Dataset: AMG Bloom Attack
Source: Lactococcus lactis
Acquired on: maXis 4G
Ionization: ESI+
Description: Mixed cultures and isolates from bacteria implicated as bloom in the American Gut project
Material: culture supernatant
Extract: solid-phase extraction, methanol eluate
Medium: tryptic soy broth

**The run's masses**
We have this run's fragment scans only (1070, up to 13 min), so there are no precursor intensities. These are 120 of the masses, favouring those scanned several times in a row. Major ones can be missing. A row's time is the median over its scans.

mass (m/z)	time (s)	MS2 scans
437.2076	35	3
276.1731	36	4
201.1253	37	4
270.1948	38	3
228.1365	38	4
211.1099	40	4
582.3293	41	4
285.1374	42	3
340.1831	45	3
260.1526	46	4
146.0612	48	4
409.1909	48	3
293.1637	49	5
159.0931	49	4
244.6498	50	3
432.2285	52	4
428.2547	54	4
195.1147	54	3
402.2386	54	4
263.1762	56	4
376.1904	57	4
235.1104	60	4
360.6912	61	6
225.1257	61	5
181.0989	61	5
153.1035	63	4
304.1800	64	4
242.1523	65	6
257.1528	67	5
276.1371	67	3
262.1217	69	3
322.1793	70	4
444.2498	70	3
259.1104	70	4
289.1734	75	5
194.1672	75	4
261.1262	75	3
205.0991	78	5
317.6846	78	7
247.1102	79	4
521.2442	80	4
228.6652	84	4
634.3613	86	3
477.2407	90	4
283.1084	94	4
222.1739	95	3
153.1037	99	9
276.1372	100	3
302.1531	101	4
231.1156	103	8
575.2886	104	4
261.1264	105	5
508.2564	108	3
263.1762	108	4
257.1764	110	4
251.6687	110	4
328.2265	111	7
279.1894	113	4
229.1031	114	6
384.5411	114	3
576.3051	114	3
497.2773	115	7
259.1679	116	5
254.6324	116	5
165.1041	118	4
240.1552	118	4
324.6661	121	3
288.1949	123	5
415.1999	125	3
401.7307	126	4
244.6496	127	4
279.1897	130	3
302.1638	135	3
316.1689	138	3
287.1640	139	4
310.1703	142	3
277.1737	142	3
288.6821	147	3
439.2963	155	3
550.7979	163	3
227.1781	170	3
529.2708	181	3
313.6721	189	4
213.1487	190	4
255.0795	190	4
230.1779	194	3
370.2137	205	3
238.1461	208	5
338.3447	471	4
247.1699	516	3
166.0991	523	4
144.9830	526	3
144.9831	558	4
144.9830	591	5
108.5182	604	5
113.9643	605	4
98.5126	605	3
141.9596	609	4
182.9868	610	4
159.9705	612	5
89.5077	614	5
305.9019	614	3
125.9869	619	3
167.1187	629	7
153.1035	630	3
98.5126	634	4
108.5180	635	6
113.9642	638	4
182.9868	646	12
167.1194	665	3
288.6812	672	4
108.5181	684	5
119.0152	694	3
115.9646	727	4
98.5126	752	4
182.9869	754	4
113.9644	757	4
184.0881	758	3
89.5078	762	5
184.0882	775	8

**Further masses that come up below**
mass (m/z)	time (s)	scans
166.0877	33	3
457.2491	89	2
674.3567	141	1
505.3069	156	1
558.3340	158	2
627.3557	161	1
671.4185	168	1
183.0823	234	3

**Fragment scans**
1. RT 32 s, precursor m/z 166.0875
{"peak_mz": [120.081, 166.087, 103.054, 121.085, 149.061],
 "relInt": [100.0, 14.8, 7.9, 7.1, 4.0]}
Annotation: C9H11NO2, seen as [M+H]+. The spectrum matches Phenylalanine, NC(Cc1ccccc1)C(=O)O (MSI level 2). Belongs to Carboxylic acids and derivatives.
Peak formulas, by exact mass:
- 166.087 = C9H12NO2+ precursor
- 120.081 = C8H10N+ (CH2O2 lost)
- 103.054 = C8H7+ (CH5NO2 lost)

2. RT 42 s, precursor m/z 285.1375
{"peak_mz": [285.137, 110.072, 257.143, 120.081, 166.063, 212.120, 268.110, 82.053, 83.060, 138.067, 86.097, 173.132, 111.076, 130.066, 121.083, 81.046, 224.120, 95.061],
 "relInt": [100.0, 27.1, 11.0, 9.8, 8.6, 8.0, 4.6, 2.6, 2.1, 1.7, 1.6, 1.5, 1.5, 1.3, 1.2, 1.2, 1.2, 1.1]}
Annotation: [M+H]+ of C15H16N4O2; probably CYCLO(-HIS-PHE), O=C1NC(Cc2cnc[nH]2)C(=O)NC1Cc1ccccc1 or a near isomer. Confidence 0.71. Likely class: Carboxylic acids and derivatives.
Peak formulas, by exact mass:
- 285.137 = C15H17N4O2+ precursor
- 268.110 = C15H14N3O2+ (NH3 lost)
- 173.132 = C13H17+
- 138.067 = C6H8N3O+
- 130.066 = C9H8N+
- 120.081 = C8H10N+
- 110.072 = C5H8N3+
- 95.061 = C5H7N2+
- 86.097 = C5H12N+
- 83.060 = C4H7N2+
- 81.046 = C4H5N2+

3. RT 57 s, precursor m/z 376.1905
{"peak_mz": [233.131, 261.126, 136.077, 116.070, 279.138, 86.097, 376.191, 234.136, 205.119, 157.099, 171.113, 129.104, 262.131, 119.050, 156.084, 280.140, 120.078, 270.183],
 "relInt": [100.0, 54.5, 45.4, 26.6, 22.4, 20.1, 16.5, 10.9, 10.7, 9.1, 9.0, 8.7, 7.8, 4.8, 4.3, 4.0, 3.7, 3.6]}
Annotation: [M+H]+ of C19H25N3O5; probably Pro-Tyr-Pro, O=C(NC(Cc1ccc(O)cc1)C(=O)N1CCCC1C(=O)O)C1CCCN1 or a near isomer. Confidence 0.71.
Peak formulas, by exact mass:
- 233.131 = C18H17+
- 205.119 = C8H17N2O4+
- 171.113 = C8H15N2O2+
- 157.099 = C12H13+
- 119.050 = C8H7O+
- 116.070 = C5H10NO2+
- 86.097 = C5H12N+

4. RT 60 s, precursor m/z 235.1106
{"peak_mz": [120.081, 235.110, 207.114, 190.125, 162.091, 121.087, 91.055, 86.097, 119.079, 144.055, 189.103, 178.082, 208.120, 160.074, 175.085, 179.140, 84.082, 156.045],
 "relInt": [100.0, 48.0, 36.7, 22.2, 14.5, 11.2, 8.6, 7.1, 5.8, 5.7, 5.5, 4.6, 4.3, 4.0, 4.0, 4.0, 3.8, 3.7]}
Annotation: Tentatively CYCLO(-PHE-SER), O=C1NC(Cc2ccccc2)C(=O)NC1CO or a related isomer (C12H14N2O3, [M+H]+). Confidence 0.64. Likely class: Carboxylic acids and derivatives.
Peak formulas, by exact mass:
- 235.110 = C12H15N2O3+ precursor
- 207.114 = C11H15N2O2+ (CO lost)
- 189.103 = C11H13N2O+ (CH2O2 lost)
- 175.085 = C10H11N2O+ (C2H4O2 lost)
- 162.091 = C10H12NO+ (C2H3NO2 lost)
- 160.074 = C10H10NO+ (C2H5NO2 lost)
- 120.081 = C8H10N+
- 91.055 = C7H7+

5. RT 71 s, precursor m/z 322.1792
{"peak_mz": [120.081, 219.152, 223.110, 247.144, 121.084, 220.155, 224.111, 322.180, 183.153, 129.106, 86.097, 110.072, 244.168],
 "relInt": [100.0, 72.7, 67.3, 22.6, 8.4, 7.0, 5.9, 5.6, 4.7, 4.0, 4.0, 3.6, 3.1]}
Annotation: [M+H]+ of C16H23N3O4; probably Val-Phe-Gly, CC(C)C(N)C(=O)NC(Cc1ccccc1)C(=O)NCC(=O)O or a near isomer. Confidence 0.78. Likely class: Polypeptides.
Peak formulas, by exact mass:
- 247.144 = C14H19N2O2+ (C2H5NO2 lost)
- 120.081 = C8H10N+

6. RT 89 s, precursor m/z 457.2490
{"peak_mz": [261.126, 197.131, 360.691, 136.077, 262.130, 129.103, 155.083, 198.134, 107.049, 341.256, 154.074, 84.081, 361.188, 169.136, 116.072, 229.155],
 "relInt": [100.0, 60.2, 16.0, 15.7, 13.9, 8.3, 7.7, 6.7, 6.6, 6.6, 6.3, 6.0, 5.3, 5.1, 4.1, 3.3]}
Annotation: Tentatively Mabetailiamide, CC(C)C1NC(=O)C2CCCN2C(=O)C(Cc2ccc(O)cc2)NC(=O)C2CCCN2C1=O or a related isomer (C24H32N4O5, [M+H]+). Confidence 0.55. Likely class: Carboxylic acids and derivatives.
Peak formulas, by exact mass:
- 341.256 = C22H33N2O+
- 261.126 = C19H17O+
- 197.131 = C15H17+
- 136.077 = C8H10NO+
- 129.103 = C6H13N2O+
- 116.072 = C5H10NO2+
- 107.049 = C7H7O+
- 84.081 = C5H10N+

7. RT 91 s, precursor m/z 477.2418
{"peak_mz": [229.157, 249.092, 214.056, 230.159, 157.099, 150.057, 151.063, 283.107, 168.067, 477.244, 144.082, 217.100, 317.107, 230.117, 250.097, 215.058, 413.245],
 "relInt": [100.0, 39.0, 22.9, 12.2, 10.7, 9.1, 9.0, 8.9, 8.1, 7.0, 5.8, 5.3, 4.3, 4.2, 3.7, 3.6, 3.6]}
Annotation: C20H37N4O7S+; most likely C20H36N4O7S as [M+H]+. No structure assigned. Confidence 0.91. Likely class: Polypeptides.
Peak formulas, by exact mass:
- 230.117 = C14H16NO2+
- 229.157 = C16H21O+
- 168.067 = C5H14NO3S+
- 150.057 = C5H12NO2S+
- 144.082 = C10H10N+
Chance of each structure for C20H36N4O7S [M+H]+:
- CCC(C)C(NC(=O)C1CCCN1C(=O)C(CCS(C)=O)NC(=O)C(N)C(C)O)C(=O)O (in silico) 0.08
- CC(C)CC(NC(=O)C1CCCN1C(=O)C(CCS(C)=O)NC(=O)C(N)C(C)O)C(=O)O (in silico) 0.03
- none of these 0.89

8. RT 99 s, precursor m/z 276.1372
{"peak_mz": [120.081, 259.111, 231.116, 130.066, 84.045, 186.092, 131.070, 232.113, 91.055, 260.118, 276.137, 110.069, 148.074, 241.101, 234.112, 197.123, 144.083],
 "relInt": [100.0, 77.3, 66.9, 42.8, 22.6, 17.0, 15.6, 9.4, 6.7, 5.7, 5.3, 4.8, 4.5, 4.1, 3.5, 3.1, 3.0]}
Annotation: [M+H]+ of C14H17N3O3; probably Cyclo(S-Phe-S-Gln), NC(=O)CCC1NC(=O)C(Cc2ccccc2)NC1=O or a near isomer. Confidence 0.73. Likely class: Carboxylic acids and derivatives.
Peak formulas, by exact mass:
- 276.137 = C14H18N3O3+ precursor
- 186.092 = C12H12NO+ (C2H6N2O2 lost)
- 148.074 = C9H10NO+
- 130.066 = C9H8N+
- 120.081 = C8H10N+
- 110.069 = C5H8N3+
- 91.055 = C7H7+
- 84.045 = C4H6NO+

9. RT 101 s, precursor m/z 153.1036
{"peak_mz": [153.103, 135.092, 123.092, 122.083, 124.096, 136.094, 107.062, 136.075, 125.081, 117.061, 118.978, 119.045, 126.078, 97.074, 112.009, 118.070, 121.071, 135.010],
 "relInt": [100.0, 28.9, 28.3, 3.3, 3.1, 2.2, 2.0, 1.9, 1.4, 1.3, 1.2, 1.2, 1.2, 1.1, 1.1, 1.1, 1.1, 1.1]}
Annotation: C8H13N2O+; most likely C8H12N2O as [M+H]+. No structure assigned. Confidence 0.94.
Peak formulas, by exact mass:
- 153.103 = C8H13N2O+ precursor
- 136.075 = C8H10NO+ (NH3 lost)
- 135.092 = C8H11N2+ (H2O lost)
- 123.092 = C7H11N2+ (CH2O lost)
- 107.062 = C6H7N2+ (C2H6O lost)

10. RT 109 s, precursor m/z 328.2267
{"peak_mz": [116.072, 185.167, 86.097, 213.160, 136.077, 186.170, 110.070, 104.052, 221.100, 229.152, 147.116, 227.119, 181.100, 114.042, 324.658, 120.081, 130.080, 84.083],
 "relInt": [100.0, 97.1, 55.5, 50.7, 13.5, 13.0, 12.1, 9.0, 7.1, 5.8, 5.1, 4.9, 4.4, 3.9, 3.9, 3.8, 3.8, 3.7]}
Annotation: C16H30N3O4+; most likely C16H29N3O4 as [M+H]+. No structure assigned. Confidence 0.96. Likely class: Carboxylic acids and derivatives.
Peak formulas, by exact mass:
- 229.152 = C11H21N2O3+ (C5H9NO lost)
- 213.160 = C11H21N2O2+
- 181.100 = C14H13+
- 147.116 = C11H15+
- 116.072 = C5H10NO2+
- 110.070 = C5H8N3+
- 86.097 = C5H12N+
Chance of each structure for C16H29N3O4 [M+H]+:
- Val-Leu-Pro, CC(C)CC(NC(=O)C(N)C(C)C)C(=O)N1CCCC1C(=O)O 0.29
- Val-Ile-Pro, CCC(C)C(NC(=O)C(N)C(C)C)C(=O)N1CCCC1C(=O)O 0.14
- Ile-Val-Pro, CCC(C)C(N)C(=O)NC(C(=O)N1CCCC1C(=O)O)C(C)C 0.06
- Leu-Val-Pro, CC(C)CC(N)C(=O)NC(C(=O)N1CCCC1C(=O)O)C(C)C 0.05
- none of these 0.46

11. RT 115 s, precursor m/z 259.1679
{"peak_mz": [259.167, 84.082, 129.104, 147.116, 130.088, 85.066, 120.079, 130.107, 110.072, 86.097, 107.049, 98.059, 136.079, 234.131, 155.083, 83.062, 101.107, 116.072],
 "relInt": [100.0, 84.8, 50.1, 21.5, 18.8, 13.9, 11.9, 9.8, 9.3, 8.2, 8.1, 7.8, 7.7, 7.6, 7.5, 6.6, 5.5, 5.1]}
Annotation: C12H23N2O4+; most likely C12H22N2O4 as [M+H]+. No structure assigned. Confidence 0.92. Likely class: Carboxylic acids and derivatives.
Peak formulas, by exact mass:
- 259.167 = C12H23N2O4+ precursor
- 147.116 = C11H15+
- 120.079 = C8H10N+
- 107.049 = C7H7O+
- 101.107 = C5H13N2+
- 98.059 = C5H8NO+
- 86.097 = C5H12N+
- 85.066 = C5H9O+
- 84.082 = C5H10N+

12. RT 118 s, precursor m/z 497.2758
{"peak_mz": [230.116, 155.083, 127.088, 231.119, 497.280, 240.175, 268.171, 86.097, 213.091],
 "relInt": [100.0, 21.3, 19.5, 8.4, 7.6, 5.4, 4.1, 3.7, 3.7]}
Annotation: Tentatively CCC(C)C(NC(=O)C1CCCN1C(=O)CN)C(=O)N1CCCC1C(=O)NC(CC(N)=O)C(=O)O or a related isomer (C22H36N6O7, [M+H]+). Confidence 0.52. Likely class: Polypeptides.
Peak formulas, by exact mass:
- 268.171 = C18H22NO+
- 240.175 = C17H22N+
- 230.116 = C14H16NO2+
- 155.083 = C12H11+

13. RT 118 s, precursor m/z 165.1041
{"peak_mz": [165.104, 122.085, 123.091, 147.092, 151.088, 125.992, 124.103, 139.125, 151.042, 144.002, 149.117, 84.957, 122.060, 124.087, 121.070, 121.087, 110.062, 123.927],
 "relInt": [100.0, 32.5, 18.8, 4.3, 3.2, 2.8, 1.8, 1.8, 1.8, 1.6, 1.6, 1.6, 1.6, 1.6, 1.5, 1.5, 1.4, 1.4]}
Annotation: C9H13N2O+; most likely C9H12N2O as [M+H]+. No structure assigned. Confidence 0.93. Likely class: Diazines. This scan alone may not settle the call.
Peak formulas, by exact mass:
- 165.104 = C9H13N2O+ precursor
- 147.092 = C9H11N2+ (H2O lost)
- 123.091 = C7H11N2+ (C2H2O lost)
- 122.060 = C7H8NO+ (C2H5N lost)

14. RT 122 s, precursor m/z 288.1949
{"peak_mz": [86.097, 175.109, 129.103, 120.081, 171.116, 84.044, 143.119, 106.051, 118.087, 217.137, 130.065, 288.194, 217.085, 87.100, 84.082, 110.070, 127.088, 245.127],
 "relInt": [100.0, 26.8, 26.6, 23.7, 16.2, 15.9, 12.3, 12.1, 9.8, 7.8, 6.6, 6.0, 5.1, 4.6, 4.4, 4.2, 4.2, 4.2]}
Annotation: C13H26N3O4+; most likely C13H25N3O4 as [M+H]+. No structure assigned. Confidence 0.96. Likely class: Polypeptides.
Peak formulas, by exact mass:
- 288.194 = C13H26N3O4+ precursor
- 175.109 = C7H15N2O3+
- 143.119 = C7H15N2O+
- 130.065 = C9H8N+
- 129.103 = C6H13N2O+
- 120.081 = C8H10N+
- 118.087 = C5H12NO2+
- 110.070 = C5H8N3+
- 106.051 = C3H8NO3+
- 86.097 = C5H12N+
- 84.082 = C5H10N+
- 84.044 = C4H6NO+
Chance of each structure for C13H25N3O4 [M+H]+:
- Leu-Gly-Val, CC(C)CC(N)C(=O)NCC(=O)NC(C(=O)O)C(C)C 0.28
- Ile-Gly-Val, CCC(C)C(N)C(=O)NCC(=O)NC(C(=O)O)C(C)C 0.17
- none of these 0.55

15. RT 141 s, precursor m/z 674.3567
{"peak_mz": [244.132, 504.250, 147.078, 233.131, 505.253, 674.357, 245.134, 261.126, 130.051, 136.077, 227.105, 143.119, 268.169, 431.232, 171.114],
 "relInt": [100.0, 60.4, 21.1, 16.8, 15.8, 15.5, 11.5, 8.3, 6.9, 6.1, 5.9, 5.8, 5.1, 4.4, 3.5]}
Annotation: Tentatively CC(N)C(=O)NC(C(=O)N1CCCC1C(=O)NC(Cc1ccc(O)cc1)C(=O)N1CCCC1C(=O)NC(CCC(N)=O)C(=O)O)C(C)C or a related isomer (C32H47N7O9, [M+H]+). Confidence 0.51.
Peak formulas, by exact mass:
- 431.232 = C27H31N2O3+
- 268.169 = C18H22NO+
- 261.126 = C19H17O+
- 233.131 = C18H17+
- 147.078 = C5H11N2O3+
- 143.119 = C7H15N2O+
- 136.077 = C8H10NO+
- 130.051 = C5H8NO3+

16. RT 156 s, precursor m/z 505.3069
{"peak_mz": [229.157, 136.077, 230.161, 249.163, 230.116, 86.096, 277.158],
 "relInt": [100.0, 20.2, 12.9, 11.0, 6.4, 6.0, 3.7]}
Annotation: Tentatively CCC(C)C(NC(=O)C1CCCN1C(=O)C(NC(=O)C(N)Cc1ccc(O)cc1)C(C)CC)C(=O)O or a related isomer (C26H40N4O6, [M+H]+). Confidence 0.53. Likely class: Polypeptides.
Peak formulas, by exact mass:
- 249.163 = C19H21+
- 230.116 = C14H16NO2+
- 229.157 = C16H21O+
- 136.077 = C8H10NO+
- 86.096 = C5H12N+
Chance of each structure for C26H40N4O6 [M+H]+:
- CCC(C)C(NC(=O)C1CCCN1C(=O)C(NC(=O)C(N)Cc1ccc(O)cc1)C(C)CC)C(=O)O 0.38
- CCC(C)C(NC(=O)C1CCCN1C(=O)C(CC(C)C)NC(=O)C(N)Cc1ccc(O)cc1)C(=O)O (in silico) 0.03
- CCC(C)C(NC(=O)C(N)Cc1ccc(O)cc1)C(=O)N1CCCC1C(=O)NC(CC(C)C)C(=O)O (in silico) 0.03
- none of these 0.56

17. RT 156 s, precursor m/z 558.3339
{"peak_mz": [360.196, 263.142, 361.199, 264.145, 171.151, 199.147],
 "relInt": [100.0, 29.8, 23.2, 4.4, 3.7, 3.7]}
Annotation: [M+H]+ of C29H43N5O6; probably CC(C)C(N)C(=O)NC(C(=O)N1CCCC1C(=O)N1CCCC1C(=O)NC(Cc1ccccc1)C(=O)O)C(C)C or a near isomer. Confidence 0.79. Likely class: Polypeptides.
Peak formulas, by exact mass:
- 263.142 = C19H19O+

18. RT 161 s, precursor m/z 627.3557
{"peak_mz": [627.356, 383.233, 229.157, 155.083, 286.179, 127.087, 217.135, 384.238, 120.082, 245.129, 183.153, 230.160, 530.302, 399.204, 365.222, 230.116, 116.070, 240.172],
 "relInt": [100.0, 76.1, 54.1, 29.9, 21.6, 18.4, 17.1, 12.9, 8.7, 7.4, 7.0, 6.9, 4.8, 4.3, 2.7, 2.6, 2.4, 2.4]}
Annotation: [M+H]+ of C32H46N6O7; probably Isoleucine, L-prolyl-phenylalanyl-prolylglycyl-prolyl-, CCC(C)C(NC(=O)C1CCCN1C(=O)CNC(=O)C1CCCN1C(=O)C(Cc1ccccc1)NC(=O)C1CCCN1)C(=O)O or a near isomer. Confidence 0.71. Likely class: Polypeptides.
Peak formulas, by exact mass:
- 627.356 = C32H47N6O7+ precursor
- 530.302 = C27H40N5O6+ (C5H7NO lost)
- 399.204 = C21H27N4O4+
- 286.179 = C18H24NO2+
- 229.157 = C16H21O+
- 217.135 = C13H17N2O+
- 127.087 = C6H11N2O+
- 120.082 = C8H10N+

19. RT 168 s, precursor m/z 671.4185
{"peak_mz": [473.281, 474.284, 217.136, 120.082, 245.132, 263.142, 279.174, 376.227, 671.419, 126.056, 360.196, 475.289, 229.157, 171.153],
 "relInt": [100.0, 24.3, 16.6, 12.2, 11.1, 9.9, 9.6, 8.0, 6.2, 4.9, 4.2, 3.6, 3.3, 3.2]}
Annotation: Tentatively CC(C)CC(NC(=O)C(Cc1ccccc1)NC(=O)C1CCCN1C(=O)C1CCCN1C(=O)C(NC(=O)C(N)C(C)C)C(C)C)C(=O)O or a related isomer (C35H54N6O7, [M+H]+). Confidence 0.57. Likely class: Polypeptides.
Peak formulas, by exact mass:
- 671.419 = C35H55N6O7+ precursor
- 376.227 = C25H30NO2+
- 360.196 = C24H26NO2+
- 263.142 = C19H19O+
- 245.132 = C19H17+
- 120.082 = C8H10N+

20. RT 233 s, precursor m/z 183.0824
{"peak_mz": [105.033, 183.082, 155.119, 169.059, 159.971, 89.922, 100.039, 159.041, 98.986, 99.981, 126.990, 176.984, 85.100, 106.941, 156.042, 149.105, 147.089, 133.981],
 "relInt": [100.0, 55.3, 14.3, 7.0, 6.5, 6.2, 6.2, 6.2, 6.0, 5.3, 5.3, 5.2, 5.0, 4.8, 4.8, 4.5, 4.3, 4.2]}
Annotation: [M+H]+ of C13H10O, probably Benzophenone, O=C(c1ccccc1)c1ccccc1. Confidence 0.83. Likely class: Benzene and substituted derivatives. This scan alone may not settle the call.
Peak formulas, by exact mass:
- 183.082 = C13H11O+ precursor
- 105.033 = C7H5O+ benzoyl
Chance of each structure for C13H10O [M+H]+:
- Benzophenone, O=C(c1ccccc1)c1ccccc1 0.83
- none of these 0.17

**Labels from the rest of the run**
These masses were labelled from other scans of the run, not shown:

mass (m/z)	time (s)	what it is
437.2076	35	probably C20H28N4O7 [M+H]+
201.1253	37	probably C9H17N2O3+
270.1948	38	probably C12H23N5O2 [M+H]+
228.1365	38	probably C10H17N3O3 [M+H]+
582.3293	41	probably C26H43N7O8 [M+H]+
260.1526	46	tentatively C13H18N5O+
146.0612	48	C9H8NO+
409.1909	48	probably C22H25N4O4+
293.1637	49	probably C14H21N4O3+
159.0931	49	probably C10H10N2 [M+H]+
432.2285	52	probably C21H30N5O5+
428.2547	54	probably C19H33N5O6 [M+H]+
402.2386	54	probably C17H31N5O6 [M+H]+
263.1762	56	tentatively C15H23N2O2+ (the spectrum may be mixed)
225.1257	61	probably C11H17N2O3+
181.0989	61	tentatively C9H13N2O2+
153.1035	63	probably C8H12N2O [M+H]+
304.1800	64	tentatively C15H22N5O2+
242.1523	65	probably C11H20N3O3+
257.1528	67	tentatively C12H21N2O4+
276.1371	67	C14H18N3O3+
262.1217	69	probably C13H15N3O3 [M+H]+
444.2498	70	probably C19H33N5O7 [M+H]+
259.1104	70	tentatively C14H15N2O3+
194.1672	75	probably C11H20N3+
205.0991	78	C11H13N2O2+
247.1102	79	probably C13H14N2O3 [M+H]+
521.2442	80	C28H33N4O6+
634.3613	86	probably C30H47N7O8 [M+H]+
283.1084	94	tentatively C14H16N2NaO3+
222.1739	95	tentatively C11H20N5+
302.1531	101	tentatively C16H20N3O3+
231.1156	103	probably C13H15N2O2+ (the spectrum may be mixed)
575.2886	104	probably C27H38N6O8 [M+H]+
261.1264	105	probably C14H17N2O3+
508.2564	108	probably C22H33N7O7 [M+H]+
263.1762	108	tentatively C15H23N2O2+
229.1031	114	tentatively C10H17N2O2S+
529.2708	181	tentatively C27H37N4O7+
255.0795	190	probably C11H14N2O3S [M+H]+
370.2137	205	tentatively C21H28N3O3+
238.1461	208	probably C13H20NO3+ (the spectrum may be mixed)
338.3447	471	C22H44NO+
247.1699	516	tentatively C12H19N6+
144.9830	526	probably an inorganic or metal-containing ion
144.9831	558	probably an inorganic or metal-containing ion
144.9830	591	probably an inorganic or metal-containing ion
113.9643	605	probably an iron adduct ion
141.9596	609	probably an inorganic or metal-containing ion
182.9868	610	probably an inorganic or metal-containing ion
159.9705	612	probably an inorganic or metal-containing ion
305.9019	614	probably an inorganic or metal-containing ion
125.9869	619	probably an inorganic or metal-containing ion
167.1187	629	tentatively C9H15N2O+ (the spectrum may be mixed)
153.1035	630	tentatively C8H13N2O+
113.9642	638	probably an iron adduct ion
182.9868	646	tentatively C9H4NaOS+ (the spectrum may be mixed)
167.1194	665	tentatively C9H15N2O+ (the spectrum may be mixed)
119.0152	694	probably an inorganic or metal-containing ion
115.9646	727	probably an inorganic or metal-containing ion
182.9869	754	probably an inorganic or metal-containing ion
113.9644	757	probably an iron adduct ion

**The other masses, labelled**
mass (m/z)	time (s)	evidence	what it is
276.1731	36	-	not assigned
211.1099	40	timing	probably [M+H-NH3]+ of the molecule that gives 228.1365 (C10H17N3O3)
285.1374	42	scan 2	likely CYCLO(-HIS-PHE) or an isomer, C15H16N4O2 [M+H]+
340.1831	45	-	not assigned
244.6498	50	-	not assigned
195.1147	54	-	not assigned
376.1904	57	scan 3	likely Pro-Tyr-Pro or an isomer, C19H25N3O5 [M+H]+
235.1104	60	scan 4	tentatively CYCLO(-PHE-SER) or an isomer, C12H14N2O3 [M+H]+
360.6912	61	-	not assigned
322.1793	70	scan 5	likely Val-Phe-Gly or an isomer, C16H23N3O4 [M+H]+
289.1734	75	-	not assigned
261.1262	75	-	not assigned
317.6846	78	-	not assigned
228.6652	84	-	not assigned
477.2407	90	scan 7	probably C20H36N4O7S [M+H]+
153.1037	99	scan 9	probably C8H12N2O [M+H]+
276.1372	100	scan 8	likely Cyclo(S-Phe-S-Gln) or an isomer, C14H17N3O3 [M+H]+
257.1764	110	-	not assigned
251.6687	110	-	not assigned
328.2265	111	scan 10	probably C16H29N3O4 [M+H]+
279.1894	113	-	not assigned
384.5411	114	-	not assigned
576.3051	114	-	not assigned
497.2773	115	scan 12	tentatively CCC(C)C(NC(=O)C1CCCN1C(=O)CN)C(=O)N1CCCC1C(=O)NC(CC(N)=O)C(=O)O or an isomer, C22H36N6O7 [M+H]+
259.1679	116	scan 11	probably C12H22N2O4 [M+H]+
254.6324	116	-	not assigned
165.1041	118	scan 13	probably C9H12N2O [M+H]+
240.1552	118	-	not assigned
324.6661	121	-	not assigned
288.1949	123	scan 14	probably C13H25N3O4 [M+H]+
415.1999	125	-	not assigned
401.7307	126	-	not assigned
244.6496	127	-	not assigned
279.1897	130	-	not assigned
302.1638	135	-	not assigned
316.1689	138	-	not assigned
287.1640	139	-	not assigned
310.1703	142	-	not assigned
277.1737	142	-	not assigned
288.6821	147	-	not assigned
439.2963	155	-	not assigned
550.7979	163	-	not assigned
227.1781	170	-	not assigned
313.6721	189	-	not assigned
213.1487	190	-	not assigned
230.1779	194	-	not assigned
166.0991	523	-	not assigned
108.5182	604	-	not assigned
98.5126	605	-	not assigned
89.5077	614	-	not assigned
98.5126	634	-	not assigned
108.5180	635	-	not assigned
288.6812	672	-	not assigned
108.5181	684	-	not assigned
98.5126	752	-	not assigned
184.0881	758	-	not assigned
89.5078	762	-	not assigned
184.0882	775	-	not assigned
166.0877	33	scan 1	putatively Phenylalanine, C9H11NO2 [M+H]+
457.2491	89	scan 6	tentatively Mabetailiamide or an isomer, C24H32N4O5 [M+H]+
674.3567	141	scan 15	tentatively CC(N)C(=O)NC(C(=O)N1CCCC1C(=O)NC(Cc1ccc(O)cc1)C(=O)N1CCCC1C(=O)NC(CCC(N)=O)C(=O)O)C(C)C or an isomer, C32H47N7O9 [M+H]+
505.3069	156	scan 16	tentatively CCC(C)C(NC(=O)C1CCCN1C(=O)C(NC(=O)C(N)Cc1ccc(O)cc1)C(C)CC)C(=O)O or an isomer, C26H40N4O6 [M+H]+
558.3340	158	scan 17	likely CC(C)C(N)C(=O)NC(C(=O)N1CCCC1C(=O)N1CCCC1C(=O)NC(Cc1ccccc1)C(=O)O)C(C)C or an isomer, C29H43N5O6 [M+H]+
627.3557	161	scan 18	likely Isoleucine, L-prolyl-phenylalanyl-prolylglycyl-prolyl- or an isomer, C32H46N6O7 [M+H]+
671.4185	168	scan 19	tentatively CC(C)CC(NC(=O)C(Cc1ccccc1)NC(=O)C1CCCN1C(=O)C1CCCN1C(=O)C(NC(=O)C(N)C(C)C)C(C)C)C(=O)O or an isomer, C35H54N6O7 [M+H]+
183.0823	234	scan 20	likely Benzophenone, C13H10O [M+H]+, usually a lab contaminant

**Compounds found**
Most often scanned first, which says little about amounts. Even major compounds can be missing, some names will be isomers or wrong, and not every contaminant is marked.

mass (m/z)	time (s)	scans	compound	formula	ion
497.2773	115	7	tentatively CCC(C)C(NC(=O)C1CCCN1C(=O)CN)C(=O)N1CCCC1C(=O)NC(CC(N)=O)C(=O)O or an isomer	C22H36N6O7	[M+H]+
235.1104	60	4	tentatively CYCLO(-PHE-SER) or an isomer	C12H14N2O3	[M+H]+
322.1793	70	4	likely Val-Phe-Gly or an isomer	C16H23N3O4	[M+H]+
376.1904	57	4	likely Pro-Tyr-Pro or an isomer	C19H25N3O5	[M+H]+
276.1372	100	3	likely Cyclo(S-Phe-S-Gln) or an isomer	C14H17N3O3	[M+H]+
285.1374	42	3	likely CYCLO(-HIS-PHE) or an isomer	C15H16N4O2	[M+H]+
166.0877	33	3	putatively Phenylalanine	C9H11NO2	[M+H]+
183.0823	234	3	likely Benzophenone, usually a lab contaminant	C13H10O	[M+H]+
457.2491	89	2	tentatively Mabetailiamide or an isomer	C24H32N4O5	[M+H]+
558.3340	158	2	likely CC(C)C(N)C(=O)NC(C(=O)N1CCCC1C(=O)N1CCCC1C(=O)NC(Cc1ccccc1)C(=O)O)C(C)C or an isomer	C29H43N5O6	[M+H]+
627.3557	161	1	likely Isoleucine, L-prolyl-phenylalanyl-prolylglycyl-prolyl- or an isomer	C32H46N6O7	[M+H]+
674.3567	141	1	tentatively CC(N)C(=O)NC(C(=O)N1CCCC1C(=O)NC(Cc1ccc(O)cc1)C(=O)N1CCCC1C(=O)NC(CCC(N)=O)C(=O)O)C(C)C or an isomer	C32H47N7O9	[M+H]+
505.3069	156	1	tentatively CCC(C)C(NC(=O)C1CCCN1C(=O)C(NC(=O)C(N)Cc1ccc(O)cc1)C(C)CC)C(=O)O or an isomer	C26H40N4O6	[M+H]+
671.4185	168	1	tentatively CC(C)CC(NC(=O)C(Cc1ccccc1)NC(=O)C1CCCN1C(=O)C1CCCN1C(=O)C(NC(=O)C(N)C(C)C)C(C)C)C(=O)O or an isomer	C35H54N6O7	[M+H]+